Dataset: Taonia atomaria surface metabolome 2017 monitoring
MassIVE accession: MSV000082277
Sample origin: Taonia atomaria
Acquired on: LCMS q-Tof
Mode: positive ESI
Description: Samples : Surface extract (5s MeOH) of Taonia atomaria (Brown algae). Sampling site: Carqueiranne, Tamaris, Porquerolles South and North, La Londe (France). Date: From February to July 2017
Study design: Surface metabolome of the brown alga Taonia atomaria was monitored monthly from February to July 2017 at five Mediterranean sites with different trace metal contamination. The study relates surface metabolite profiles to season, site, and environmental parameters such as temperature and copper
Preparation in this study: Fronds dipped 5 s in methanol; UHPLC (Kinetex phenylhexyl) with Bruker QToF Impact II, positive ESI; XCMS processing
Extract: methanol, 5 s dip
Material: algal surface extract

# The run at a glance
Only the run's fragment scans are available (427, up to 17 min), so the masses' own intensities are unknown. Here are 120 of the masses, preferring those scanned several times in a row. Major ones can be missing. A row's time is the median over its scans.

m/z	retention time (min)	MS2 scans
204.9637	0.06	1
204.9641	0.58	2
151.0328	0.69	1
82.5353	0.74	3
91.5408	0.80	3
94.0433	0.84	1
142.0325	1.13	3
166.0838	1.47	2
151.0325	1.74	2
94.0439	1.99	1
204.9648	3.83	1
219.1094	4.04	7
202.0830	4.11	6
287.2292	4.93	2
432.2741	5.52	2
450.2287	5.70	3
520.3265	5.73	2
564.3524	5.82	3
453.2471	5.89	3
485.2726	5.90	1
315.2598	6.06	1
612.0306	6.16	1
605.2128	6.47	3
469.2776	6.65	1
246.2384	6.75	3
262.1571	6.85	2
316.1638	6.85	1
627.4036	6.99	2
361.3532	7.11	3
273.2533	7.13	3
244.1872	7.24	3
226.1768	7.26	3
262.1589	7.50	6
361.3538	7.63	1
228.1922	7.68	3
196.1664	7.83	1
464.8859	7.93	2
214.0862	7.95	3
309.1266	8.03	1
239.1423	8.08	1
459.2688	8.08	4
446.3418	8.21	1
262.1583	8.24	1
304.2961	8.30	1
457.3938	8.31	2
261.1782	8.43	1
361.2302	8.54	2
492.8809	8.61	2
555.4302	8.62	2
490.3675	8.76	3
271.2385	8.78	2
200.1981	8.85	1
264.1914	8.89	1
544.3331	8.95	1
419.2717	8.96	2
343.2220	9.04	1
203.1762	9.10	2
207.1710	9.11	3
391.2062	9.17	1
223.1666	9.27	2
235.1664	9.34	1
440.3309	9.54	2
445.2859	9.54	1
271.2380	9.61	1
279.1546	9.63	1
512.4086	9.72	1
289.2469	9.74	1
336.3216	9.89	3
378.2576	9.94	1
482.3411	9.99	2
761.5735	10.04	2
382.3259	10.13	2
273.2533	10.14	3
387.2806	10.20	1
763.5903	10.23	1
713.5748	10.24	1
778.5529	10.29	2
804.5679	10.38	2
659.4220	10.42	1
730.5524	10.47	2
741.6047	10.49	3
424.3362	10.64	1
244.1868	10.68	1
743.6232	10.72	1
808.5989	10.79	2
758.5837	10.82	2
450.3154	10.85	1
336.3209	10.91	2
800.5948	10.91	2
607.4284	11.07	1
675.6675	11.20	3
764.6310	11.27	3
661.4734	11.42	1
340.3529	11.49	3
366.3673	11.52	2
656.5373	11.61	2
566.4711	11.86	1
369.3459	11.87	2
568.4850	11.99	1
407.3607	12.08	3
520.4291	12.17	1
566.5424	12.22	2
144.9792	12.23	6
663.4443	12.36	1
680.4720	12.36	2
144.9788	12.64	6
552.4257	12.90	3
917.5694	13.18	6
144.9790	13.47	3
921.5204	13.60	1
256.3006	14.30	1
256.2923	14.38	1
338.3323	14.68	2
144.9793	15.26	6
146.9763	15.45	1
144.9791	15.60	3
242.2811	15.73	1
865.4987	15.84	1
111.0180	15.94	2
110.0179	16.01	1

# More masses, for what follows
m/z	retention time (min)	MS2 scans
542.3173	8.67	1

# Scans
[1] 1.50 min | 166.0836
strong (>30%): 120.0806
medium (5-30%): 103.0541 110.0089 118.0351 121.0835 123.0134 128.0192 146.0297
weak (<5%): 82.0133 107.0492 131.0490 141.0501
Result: C9H12NO2+; most likely C9H11NO2 as [M+H]+. No structure assigned.
Peak formulas, by exact mass: 120.0806 C8H10N+; 103.0541 C8H7+

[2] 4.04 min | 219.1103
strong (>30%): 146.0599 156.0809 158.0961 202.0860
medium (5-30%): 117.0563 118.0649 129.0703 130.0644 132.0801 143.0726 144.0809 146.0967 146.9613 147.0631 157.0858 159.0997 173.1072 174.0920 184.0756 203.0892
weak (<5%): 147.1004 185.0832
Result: C12H15N2O2+; most likely C12H14N2O2 as [M+H]+. No structure assigned.
Peak formulas, by exact mass: 202.0860 C12H12NO2+; 184.0756 C12H10NO+; 174.0920 C11H12NO+; 173.1072 C11H13N2+; 158.0961 C11H12N+; 156.0809 C11H10N+; 146.0967 C10H12N+; 146.0599 C9H8NO+; 144.0809 C10H10N+; 143.0726 C10H9N+•; 132.0801 C9H10N+; 130.0644 C9H8N+; 129.0703 C10H9+; 118.0649 C8H8N+; 117.0563 C8H7N+•

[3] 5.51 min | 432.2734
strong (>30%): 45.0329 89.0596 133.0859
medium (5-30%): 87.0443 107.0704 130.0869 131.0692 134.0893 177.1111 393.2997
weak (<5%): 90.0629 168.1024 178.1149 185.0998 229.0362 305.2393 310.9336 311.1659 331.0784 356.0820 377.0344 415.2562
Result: [M+NH4]+ of C18H38O10, probably Nonaethylene glycol, OCCOCCOCCOCCOCCOCCOCCOCCOCCO. Likely class: Organooxygen compounds.
Peak formulas, by exact mass: 177.1111 C8H17O4+ (*CCOCCOCCOCCO); 133.0859 C6H13O3+ (*CCOCCOCCO); 131.0692 C6H11O3+; 107.0704 C4H11O3+ (*OCCOCCO); 89.0596 C4H9O2+ (*CCOCCO); 87.0443 C4H7O2+; 45.0329 C2H5O+
Possible structures for C18H38O10 [M+NH4]+ (probability): Nonaethylene glycol, OCCOCCOCCOCCOCCOCCOCCOCCOCCO, p=79%; other, p=21%

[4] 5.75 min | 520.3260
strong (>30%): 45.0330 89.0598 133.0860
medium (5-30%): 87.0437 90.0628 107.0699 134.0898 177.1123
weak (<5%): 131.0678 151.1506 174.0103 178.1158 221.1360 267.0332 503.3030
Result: C22H46O12, seen as [M+NH4]+; assigned to undecaethylene glycol, OCCOCCOCCOCCOCCOCCOCCOCCOCCOCCOCCO. Likely class: Organooxygen compounds.
Peak formulas, by exact mass: 503.3030 C22H47O12+; 177.1123 C8H17O4+ (*CCOCCOCCOCCO); 133.0860 C6H13O3+ (*CCOCCOCCO); 107.0699 C4H11O3+ (*OCCOCCO); 89.0598 C4H9O2+ (*CCOCCO); 87.0437 C4H7O2+; 45.0330 C2H5O+
Possible structures for C22H46O12 [M+NH4]+ (probability): undecaethylene glycol, OCCOCCOCCOCCOCCOCCOCCOCCOCCOCCOCCO, p=93%; other, p=7%

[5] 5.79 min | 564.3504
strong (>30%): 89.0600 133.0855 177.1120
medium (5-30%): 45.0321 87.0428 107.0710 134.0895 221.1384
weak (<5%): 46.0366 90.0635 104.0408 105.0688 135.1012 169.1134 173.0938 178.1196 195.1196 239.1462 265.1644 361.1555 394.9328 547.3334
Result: C24H50O13, seen as [M+NH4]+; assigned to dodecaethylene glycol, OCCOCCOCCOCCOCCOCCOCCOCCOCCOCCOCCOCCO. Likely class: Organooxygen compounds.
Peak formulas, by exact mass: 547.3334 C24H51O13+; 221.1384 C10H21O5+ (*CCOCCOCCOCCOCCO); 177.1120 C8H17O4+ (*CCOCCOCCOCCO); 133.0855 C6H13O3+ (*CCOCCOCCO); 107.0710 C4H11O3+ (*OCCOCCO); 89.0600 C4H9O2+ (*CCOCCO)
Possible structures for C24H50O13 [M+NH4]+ (probability): dodecaethylene glycol, OCCOCCOCCOCCOCCOCCOCCOCCOCCOCCOCCOCCO, p=93%; other, p=7%

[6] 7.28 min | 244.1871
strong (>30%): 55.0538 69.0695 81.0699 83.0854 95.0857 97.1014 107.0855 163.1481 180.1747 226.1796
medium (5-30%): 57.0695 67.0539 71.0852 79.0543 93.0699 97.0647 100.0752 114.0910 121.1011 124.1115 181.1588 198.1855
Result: Level 3: related to the [M+H]+ ion of Brassylic acid, O=C(O)CCCCCCCCCCCC(=O)O, with +HN -O (-0.9840 Da). Likely C13H25NO3, observed as [M+H]+. Reads as O replaced by NH (such as acid to amide). Treat the relationship as a lead only.
Peak formulas, by exact mass: 226.1796 C13H24NO2+; 198.1855 C12H24NO+; 181.1588 C12H21O+; 180.1747 C12H22N+; 163.1481 C12H19+; 124.1115 C8H14N+; 121.1011 C9H13+; 114.0910 C6H12NO+; 107.0855 C8H11+; 100.0752 C5H10NO+; 97.1014 C7H13+; 97.0647 C6H9O+; 95.0857 C7H11+; 93.0699 C7H9+; 83.0854 C6H11+; 81.0699 C6H9+; 79.0543 C6H7+; 71.0852 C5H11+; 69.0695 C5H9+; 67.0539 C5H7+; 57.0695 C4H9+; 55.0538 C4H7+

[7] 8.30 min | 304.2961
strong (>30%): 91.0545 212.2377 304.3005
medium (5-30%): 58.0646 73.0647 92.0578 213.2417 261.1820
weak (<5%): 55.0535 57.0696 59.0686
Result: Benzododecinium, CCCCCCCCCCCC[N+](C)(C)Cc1ccccc1 or a close isomer (C21H38N, [M]+). Likely class: Benzene and substituted derivatives.
Peak formulas, by exact mass: 304.3005 C21H38N+ precursor; 212.2377 C14H30N+; 91.0545 C7H7+; 58.0646 C3H8N+

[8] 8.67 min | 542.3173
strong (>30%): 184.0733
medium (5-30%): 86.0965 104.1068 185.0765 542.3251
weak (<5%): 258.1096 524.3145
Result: Fragments are those of a lysophosphatidylcholine. Mass fits LPC 20:5, C28H48NO7P, as [M+H]+.
Peak formulas, by exact mass: 542.3251 C28H49NO7P+ precursor; 184.0733 C5H15NO4P+; 104.1068 C5H14NO+; 86.0965 C5H12N+

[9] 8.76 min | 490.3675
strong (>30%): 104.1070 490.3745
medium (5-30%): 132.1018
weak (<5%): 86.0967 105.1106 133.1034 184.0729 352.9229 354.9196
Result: [M+H]+ of C26H51NO7; probably LDGCC 16:0, CCCCCCCCCCCCCCCC(=O)OCC(O)COC(OCC[N+](C)(C)C)C(=O)[O-] or a near isomer.
Peak formulas, by exact mass: 490.3745 C26H52NO7+ precursor; 132.1018 C6H14NO2+; 104.1070 C5H14NO+; 86.0967 C5H12N+

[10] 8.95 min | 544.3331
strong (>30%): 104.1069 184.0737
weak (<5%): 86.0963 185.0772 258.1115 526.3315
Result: LPC 20:4, C28H50NO7P, [M+H]+; lysophosphatidylcholine by its class-specific fragments. Double-bond position and branching are not determined.
Peak formulas, by exact mass: 526.3315 C28H49NO6P+; 184.0737 C5H15NO4P+; 104.1069 C5H14NO+; 86.0963 C5H12N+

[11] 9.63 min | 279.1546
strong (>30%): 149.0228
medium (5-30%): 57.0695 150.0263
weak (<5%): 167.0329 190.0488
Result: [M+H]+ of C16H22O4; a weak lead is Dibutyl phthalate, CCCCOC(=O)c1ccccc1C(=O)OCCCC or something close to it. Likely class: Benzene and substituted derivatives.
Peak formulas, by exact mass: 167.0329 C8H7O4+; 149.0228 C8H5O3+; 57.0695 C4H9+

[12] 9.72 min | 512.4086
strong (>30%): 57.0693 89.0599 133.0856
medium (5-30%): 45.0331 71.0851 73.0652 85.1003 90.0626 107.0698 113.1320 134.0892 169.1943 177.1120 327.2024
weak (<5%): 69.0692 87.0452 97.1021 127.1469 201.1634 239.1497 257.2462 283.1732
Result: [M+NH4]+ of C26H54O8; a weak lead is Dodecylheptaglycol, CCCCCCCCCCCCOCCOCCOCCOCCOCCOCCOCCO or something close to it. Likely class: Organooxygen compounds.
Peak formulas, by exact mass: 327.2024 C14H31O8+; 283.1732 C12H27O7+; 257.2462 C16H33O2+; 239.1497 C10H23O6+; 177.1120 C8H17O4+; 169.1943 C12H25+; 133.0856 C6H13O3+; 113.1320 C8H17+; 107.0698 C4H11O3+; 97.1021 C7H13+; 89.0599 C4H9O2+; 85.1003 C6H13+; 73.0652 C4H9O+; 71.0851 C5H11+; 57.0693 C4H9+; 45.0331 C2H5O+

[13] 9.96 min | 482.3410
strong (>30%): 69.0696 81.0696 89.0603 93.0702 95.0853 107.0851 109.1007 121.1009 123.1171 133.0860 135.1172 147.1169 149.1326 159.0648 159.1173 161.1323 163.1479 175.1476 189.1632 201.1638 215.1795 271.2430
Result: C27H48NO6+; most likely C27H44O6 as [M+NH4]+. No structure assigned. Likely class: Prenol lipids.
Peak formulas, by exact mass: 271.2430 C20H31+; 215.1795 C16H23+; 201.1638 C15H21+; 189.1632 C14H21+; 175.1476 C13H19+; 163.1479 C12H19+; 161.1323 C12H17+; 159.1173 C12H15+; 159.0648 C7H11O4+; 149.1326 C11H17+; 147.1169 C11H15+; 135.1172 C10H15+; 123.1171 C9H15+; 121.1009 C9H13+; 109.1007 C8H13+; 107.0851 C8H11+; 95.0853 C7H11+; 93.0702 C7H9+; 81.0696 C6H9+; 69.0696 C5H9+

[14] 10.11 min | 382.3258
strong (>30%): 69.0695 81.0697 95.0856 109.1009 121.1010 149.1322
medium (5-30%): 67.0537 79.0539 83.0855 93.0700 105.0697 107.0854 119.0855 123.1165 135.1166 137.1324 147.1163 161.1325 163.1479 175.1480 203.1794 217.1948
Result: C23H44NO3+; most likely C23H40O3 as [M+NH4]+. No structure assigned. Likely class: Prenol lipids.
Peak formulas, by exact mass: 203.1794 C15H23+; 175.1480 C13H19+; 163.1479 C12H19+; 161.1325 C12H17+; 149.1322 C11H17+; 147.1163 C11H15+; 137.1324 C10H17+; 135.1166 C10H15+; 123.1165 C9H15+; 121.1010 C9H13+; 119.0855 C9H11+; 109.1009 C8H13+; 107.0854 C8H11+; 105.0697 C8H9+; 95.0856 C7H11+; 93.0700 C7H9+; 83.0855 C6H11+; 81.0697 C6H9+; 79.0539 C6H7+; 69.0695 C5H9+; 67.0537 C5H7+

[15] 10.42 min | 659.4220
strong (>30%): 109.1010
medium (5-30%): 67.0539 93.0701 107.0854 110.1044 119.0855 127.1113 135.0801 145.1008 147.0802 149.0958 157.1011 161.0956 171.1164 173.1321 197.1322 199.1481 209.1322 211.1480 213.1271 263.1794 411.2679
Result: [M+H]+ of C42H58O6, probably Fucoxanthin, CC(=O)OC1CC(C)(C)C(=C=CC(C)=CC=CC(C)=CC=CC=C(C)C=CC=C(C)C(=O)CC23OC2(C)CC(O)CC3(C)C)C(C)(O)C1. Likely class: Prenol lipids.
Peak formulas, by exact mass: 411.2679 C30H35O+; 263.1794 C20H23+; 213.1271 C15H17O+; 211.1480 C16H19+; 209.1322 C16H17+; 199.1481 C15H19+; 197.1322 C15H17+; 173.1321 C13H17+; 171.1164 C13H15+; 161.0956 C11H13O+; 157.1011 C12H13+; 149.0958 C10H13O+; 147.0802 C10H11O+; 145.1008 C11H13+; 135.0801 C9H11O+; 127.1113 C8H15O+; 119.0855 C9H11+; 109.1010 C8H13+; 107.0854 C8H11+; 93.0701 C7H9+; 67.0539 C5H7+
Possible structures for C42H58O6 [M+H]+ (probability): Fucoxanthin, CC(=O)OC1CC(C)(C)C(=C=CC(C)=CC=CC(C)=CC=CC=C(C)C=CC=C(C)C(=O)CC23OC2(C)CC(O)CC3(C)C)C(C)(O)C1, p=86%; other, p=14%

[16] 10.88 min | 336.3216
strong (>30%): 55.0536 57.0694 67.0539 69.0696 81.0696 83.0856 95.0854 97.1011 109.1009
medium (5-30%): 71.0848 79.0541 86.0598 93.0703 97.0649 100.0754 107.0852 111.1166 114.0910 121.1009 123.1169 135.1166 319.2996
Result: A weak lead: FA 22:2 amide, C22H41NO, [M+H]+.
Peak formulas, by exact mass: 319.2996 C22H39O+; 135.1166 C10H15+; 123.1169 C9H15+; 121.1009 C9H13+; 114.0910 C6H12NO+; 111.1166 C8H15+; 109.1009 C8H13+; 107.0852 C8H11+; 100.0754 C5H10NO+; 97.1011 C7H13+; 97.0649 C6H9O+; 95.0854 C7H11+; 93.0703 C7H9+; 86.0598 C4H8NO+; 83.0856 C6H11+; 81.0696 C6H9+; 79.0541 C6H7+; 71.0848 C5H11+; 69.0696 C5H9+; 67.0539 C5H7+; 57.0694 C4H9+; 55.0536 C4H7+

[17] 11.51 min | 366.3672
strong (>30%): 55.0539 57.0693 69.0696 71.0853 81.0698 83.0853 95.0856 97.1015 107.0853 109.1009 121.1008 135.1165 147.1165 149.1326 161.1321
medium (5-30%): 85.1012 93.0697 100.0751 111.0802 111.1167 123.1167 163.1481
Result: A weak lead: FA 24:1 amide, C24H47NO, [M+H]+.
Peak formulas, by exact mass: 163.1481 C12H19+; 161.1321 C12H17+; 149.1326 C11H17+; 147.1165 C11H15+; 135.1165 C10H15+; 123.1167 C9H15+; 121.1008 C9H13+; 111.1167 C8H15+; 111.0802 C7H11O+; 109.1009 C8H13+; 107.0853 C8H11+; 100.0751 C5H10NO+; 97.1015 C7H13+; 95.0856 C7H11+; 93.0697 C7H9+; 85.1012 C6H13+; 83.0853 C6H11+; 81.0698 C6H9+; 71.0853 C5H11+; 69.0696 C5H9+; 57.0693 C4H9+; 55.0539 C4H7+

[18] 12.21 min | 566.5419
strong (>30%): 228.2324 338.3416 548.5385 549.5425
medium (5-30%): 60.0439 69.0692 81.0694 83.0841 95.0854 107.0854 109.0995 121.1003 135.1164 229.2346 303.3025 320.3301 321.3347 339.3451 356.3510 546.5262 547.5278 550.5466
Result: A weak lead: Cer 36:1;O2, C36H71NO3, [M+H]+.
Peak formulas, by exact mass: 548.5385 C36H70NO2+; 356.3510 C22H46NO2+; 338.3416 C22H44NO+; 320.3301 C22H42N+; 303.3025 C22H39+; 228.2324 C14H30NO+; 135.1164 C10H15+; 121.1003 C9H13+; 107.0854 C8H11+; 95.0854 C7H11+; 81.0694 C6H9+; 69.0692 C5H9+; 60.0439 C2H6NO+

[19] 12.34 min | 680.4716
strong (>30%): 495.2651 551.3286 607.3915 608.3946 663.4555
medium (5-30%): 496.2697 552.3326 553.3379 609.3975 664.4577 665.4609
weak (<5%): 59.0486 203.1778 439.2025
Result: [M+NH4]+ of C42H63O4P, probably Tris(2,4-di-tert-butylphenyl)phosphate, CC(C)(C)c1ccc(OP(=O)(Oc2ccc(C(C)(C)C)cc2C(C)(C)C)Oc2ccc(C(C)(C)C)cc2C(C)(C)C)c(C(C)(C)C)c1. Likely class: Organic phosphoric acids and derivatives.
Peak formulas, by exact mass: 663.4555 C42H64O4P+; 607.3915 C38H56O4P+; 551.3286 C34H48O4P+; 495.2651 C30H40O4P+
Possible structures for C42H63O4P [M+NH4]+ (probability): Tris(2,4-di-tert-butylphenyl)phosphate, CC(C)(C)c1ccc(OP(=O)(Oc2ccc(C(C)(C)C)cc2C(C)(C)C)Oc2ccc(C(C)(C)C)cc2C(C)(C)C)c(C(C)(C)C)c1, p=80%; other, p=20%

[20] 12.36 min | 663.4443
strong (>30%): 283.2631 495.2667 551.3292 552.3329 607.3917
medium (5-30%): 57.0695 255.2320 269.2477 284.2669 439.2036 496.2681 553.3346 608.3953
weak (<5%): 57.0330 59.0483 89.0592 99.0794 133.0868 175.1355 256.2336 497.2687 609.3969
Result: Elutes with scan 19, and the two masses fit one molecule, C42H63O4P, as [M+NH4]+ there and [M+H]+ here. Tentatively Tris(2,4-di-tert-butylphenyl)phosphate, CC(C)(C)c1ccc(OP(=O)(Oc2ccc(C(C)(C)C)cc2C(C)(C)C)Oc2ccc(C(C)(C)C)cc2C(C)(C)C)c(C(C)(C)C)c1 (C42H63O4P, [M+H]+). Likely class: Organic phosphoric acids and derivatives.
Peak formulas, by exact mass: 608.3953 C38H57O4P+•; 607.3917 C38H56O4P+; 551.3292 C34H48O4P+; 495.2667 C30H40O4P+; 439.2036 C26H32O4P+; 59.0483 C3H7O+; 57.0695 C4H9+
Possible structures for C42H63O4P [M+H]+ (probability): Tris(2,4-di-tert-butylphenyl)phosphate, CC(C)(C)c1ccc(OP(=O)(Oc2ccc(C(C)(C)C)cc2C(C)(C)C)Oc2ccc(C(C)(C)C)cc2C(C)(C)C)c(C(C)(C)C)c1, p=57%; tris(3,5-ditert-butylphenyl) phosphate, CC(C)(C)c1cc(OP(=O)(Oc2cc(C(C)(C)C)cc(C(C)(C)C)c2)Oc2cc(C(C)(C)C)cc(C(C)(C)C)c2)cc(C(C)(C)C)c1, p=13%; tris(2,5-ditert-butylphenyl) phosphate, CC(C)(C)c1ccc(C(C)(C)C)c(OP(=O)(Oc2cc(C(C)(C)C)ccc2C(C)(C)C)Oc2cc(C(C)(C)C)ccc2C(C)(C)C)c1, p=4%; other, p=26%

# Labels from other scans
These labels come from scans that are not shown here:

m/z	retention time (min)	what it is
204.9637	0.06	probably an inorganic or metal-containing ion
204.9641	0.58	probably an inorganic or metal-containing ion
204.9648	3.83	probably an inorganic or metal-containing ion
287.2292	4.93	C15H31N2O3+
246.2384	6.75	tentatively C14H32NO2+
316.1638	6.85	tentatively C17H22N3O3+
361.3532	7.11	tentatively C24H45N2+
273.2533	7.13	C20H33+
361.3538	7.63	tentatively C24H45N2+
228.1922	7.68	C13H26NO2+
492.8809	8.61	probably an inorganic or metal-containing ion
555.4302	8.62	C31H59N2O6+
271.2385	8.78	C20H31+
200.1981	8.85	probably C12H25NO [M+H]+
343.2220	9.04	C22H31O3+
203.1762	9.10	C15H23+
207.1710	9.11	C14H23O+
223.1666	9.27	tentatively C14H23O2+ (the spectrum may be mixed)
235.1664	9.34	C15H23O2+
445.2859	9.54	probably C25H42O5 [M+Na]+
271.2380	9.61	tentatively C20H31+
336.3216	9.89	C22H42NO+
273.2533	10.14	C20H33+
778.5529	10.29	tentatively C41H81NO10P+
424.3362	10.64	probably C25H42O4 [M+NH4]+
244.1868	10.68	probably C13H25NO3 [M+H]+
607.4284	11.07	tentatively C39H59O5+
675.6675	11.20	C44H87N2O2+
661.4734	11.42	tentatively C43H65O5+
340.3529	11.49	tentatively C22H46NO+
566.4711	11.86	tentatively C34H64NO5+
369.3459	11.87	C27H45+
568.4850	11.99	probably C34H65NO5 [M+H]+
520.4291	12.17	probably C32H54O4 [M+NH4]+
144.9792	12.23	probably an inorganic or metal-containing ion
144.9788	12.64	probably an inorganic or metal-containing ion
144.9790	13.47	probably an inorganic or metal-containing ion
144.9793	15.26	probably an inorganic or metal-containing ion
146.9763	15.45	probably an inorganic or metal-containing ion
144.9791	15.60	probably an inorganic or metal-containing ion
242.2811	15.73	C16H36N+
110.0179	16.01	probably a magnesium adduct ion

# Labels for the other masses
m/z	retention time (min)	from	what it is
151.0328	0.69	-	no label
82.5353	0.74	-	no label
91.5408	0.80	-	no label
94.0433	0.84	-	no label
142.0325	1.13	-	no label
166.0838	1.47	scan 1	probably C9H11NO2 [M+H]+
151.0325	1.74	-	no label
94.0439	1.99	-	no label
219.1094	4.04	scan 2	probably C12H14N2O2 [M+H]+
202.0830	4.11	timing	probably [M+H-NH3]+ of the molecule that gives 219.1094 (C12H14N2O2)
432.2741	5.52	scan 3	likely Nonaethylene glycol, C18H38O10 [M+NH4]+, usually a lab contaminant
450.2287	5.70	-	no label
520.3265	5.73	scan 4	undecaethylene glycol, C22H46O12 [M+NH4]+, usually a lab contaminant
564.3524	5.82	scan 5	dodecaethylene glycol, C24H50O13 [M+NH4]+, usually a lab contaminant
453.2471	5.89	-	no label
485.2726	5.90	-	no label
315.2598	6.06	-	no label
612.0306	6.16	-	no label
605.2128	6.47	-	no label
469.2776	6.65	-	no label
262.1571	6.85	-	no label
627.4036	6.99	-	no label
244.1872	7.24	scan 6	probably C13H25NO3 [M+H]+
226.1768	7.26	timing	probably [M+H-H2O]+ of the molecule that gives 244.1872 (C13H25NO3)
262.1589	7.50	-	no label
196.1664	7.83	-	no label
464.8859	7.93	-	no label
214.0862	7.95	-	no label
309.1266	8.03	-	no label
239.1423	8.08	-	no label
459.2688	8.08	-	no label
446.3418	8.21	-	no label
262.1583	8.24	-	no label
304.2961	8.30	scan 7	Benzododecinium or an isomer, C21H38N [M]+, usually a lab contaminant
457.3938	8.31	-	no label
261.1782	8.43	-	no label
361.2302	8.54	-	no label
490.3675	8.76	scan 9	likely LDGCC 16:0 or an isomer, C26H51NO7 [M+H]+
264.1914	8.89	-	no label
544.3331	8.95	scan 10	LPC 20:4, C28H50NO7P [M+H]+
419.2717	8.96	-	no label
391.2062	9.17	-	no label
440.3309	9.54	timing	probably [M+NH4]+ of the molecule that gives 445.2859 (C25H42O5)
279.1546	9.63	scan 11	tentatively Dibutyl phthalate or an isomer, C16H22O4 [M+H]+, usually a lab contaminant
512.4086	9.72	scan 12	tentatively Dodecylheptaglycol or an isomer, C26H54O8 [M+NH4]+, usually a lab contaminant
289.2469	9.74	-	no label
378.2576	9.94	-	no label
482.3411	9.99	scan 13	probably C27H44O6 [M+NH4]+
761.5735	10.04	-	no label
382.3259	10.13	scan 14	probably C23H40O3 [M+NH4]+
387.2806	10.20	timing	probably [M+Na]+ of the molecule that gives 382.3259 (C23H40O3)
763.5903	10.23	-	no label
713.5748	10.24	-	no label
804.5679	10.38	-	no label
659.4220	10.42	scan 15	likely Fucoxanthin, C42H58O6 [M+H]+
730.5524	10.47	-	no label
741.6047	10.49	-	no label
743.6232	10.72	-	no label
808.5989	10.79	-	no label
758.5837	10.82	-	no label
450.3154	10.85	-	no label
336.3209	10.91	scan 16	tentatively FA 22:2 amide, C22H41NO [M+H]+, usually a lab contaminant
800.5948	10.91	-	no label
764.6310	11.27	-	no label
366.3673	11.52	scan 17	tentatively FA 24:1 amide, C24H47NO [M+H]+, usually a lab contaminant
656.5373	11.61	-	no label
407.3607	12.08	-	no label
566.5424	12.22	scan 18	tentatively Cer 36:1;O2, C36H71NO3 [M+H]+
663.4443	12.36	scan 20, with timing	probably [M+H]+ of the molecule that gives 680.4720 (likely Tris(2,4-di-tert-butylphenyl)phosphate), usually a lab contaminant
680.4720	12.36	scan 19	likely Tris(2,4-di-tert-butylphenyl)phosphate, C42H63O4P [M+NH4]+, usually a lab contaminant
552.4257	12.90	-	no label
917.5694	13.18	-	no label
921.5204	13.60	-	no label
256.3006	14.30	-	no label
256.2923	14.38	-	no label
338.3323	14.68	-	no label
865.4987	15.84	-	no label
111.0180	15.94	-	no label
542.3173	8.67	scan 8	LPC 20:5, C28H48NO7P [M+H]+

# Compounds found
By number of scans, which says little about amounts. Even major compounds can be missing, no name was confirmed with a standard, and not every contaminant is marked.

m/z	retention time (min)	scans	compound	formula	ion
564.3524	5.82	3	dodecaethylene glycol, usually a lab contaminant	C24H50O13	[M+NH4]+
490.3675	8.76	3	likely LDGCC 16:0 or an isomer	C26H51NO7	[M+H]+
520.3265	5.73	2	undecaethylene glycol, usually a lab contaminant	C22H46O12	[M+NH4]+
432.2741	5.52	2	likely Nonaethylene glycol, usually a lab contaminant	C18H38O10	[M+NH4]+
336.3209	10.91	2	tentatively FA 22:2 amide, usually a lab contaminant	C22H41NO	[M+H]+
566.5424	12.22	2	tentatively Cer 36:1;O2	C36H71NO3	[M+H]+
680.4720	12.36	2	likely Tris(2,4-di-tert-butylphenyl)phosphate, usually a lab contaminant	C42H63O4P	[M+NH4]+
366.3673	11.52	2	tentatively FA 24:1 amide, usually a lab contaminant	C24H47NO	[M+H]+
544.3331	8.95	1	LPC 20:4	C28H50NO7P	[M+H]+
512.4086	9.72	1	tentatively Dodecylheptaglycol or an isomer, usually a lab contaminant	C26H54O8	[M+NH4]+
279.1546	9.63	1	tentatively Dibutyl phthalate or an isomer, usually a lab contaminant	C16H22O4	[M+H]+
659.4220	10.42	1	likely Fucoxanthin	C42H58O6	[M+H]+
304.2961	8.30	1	Benzododecinium or an isomer, usually a lab contaminant	C21H38N	[M]+
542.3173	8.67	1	LPC 20:5	C28H48NO7P	[M+H]+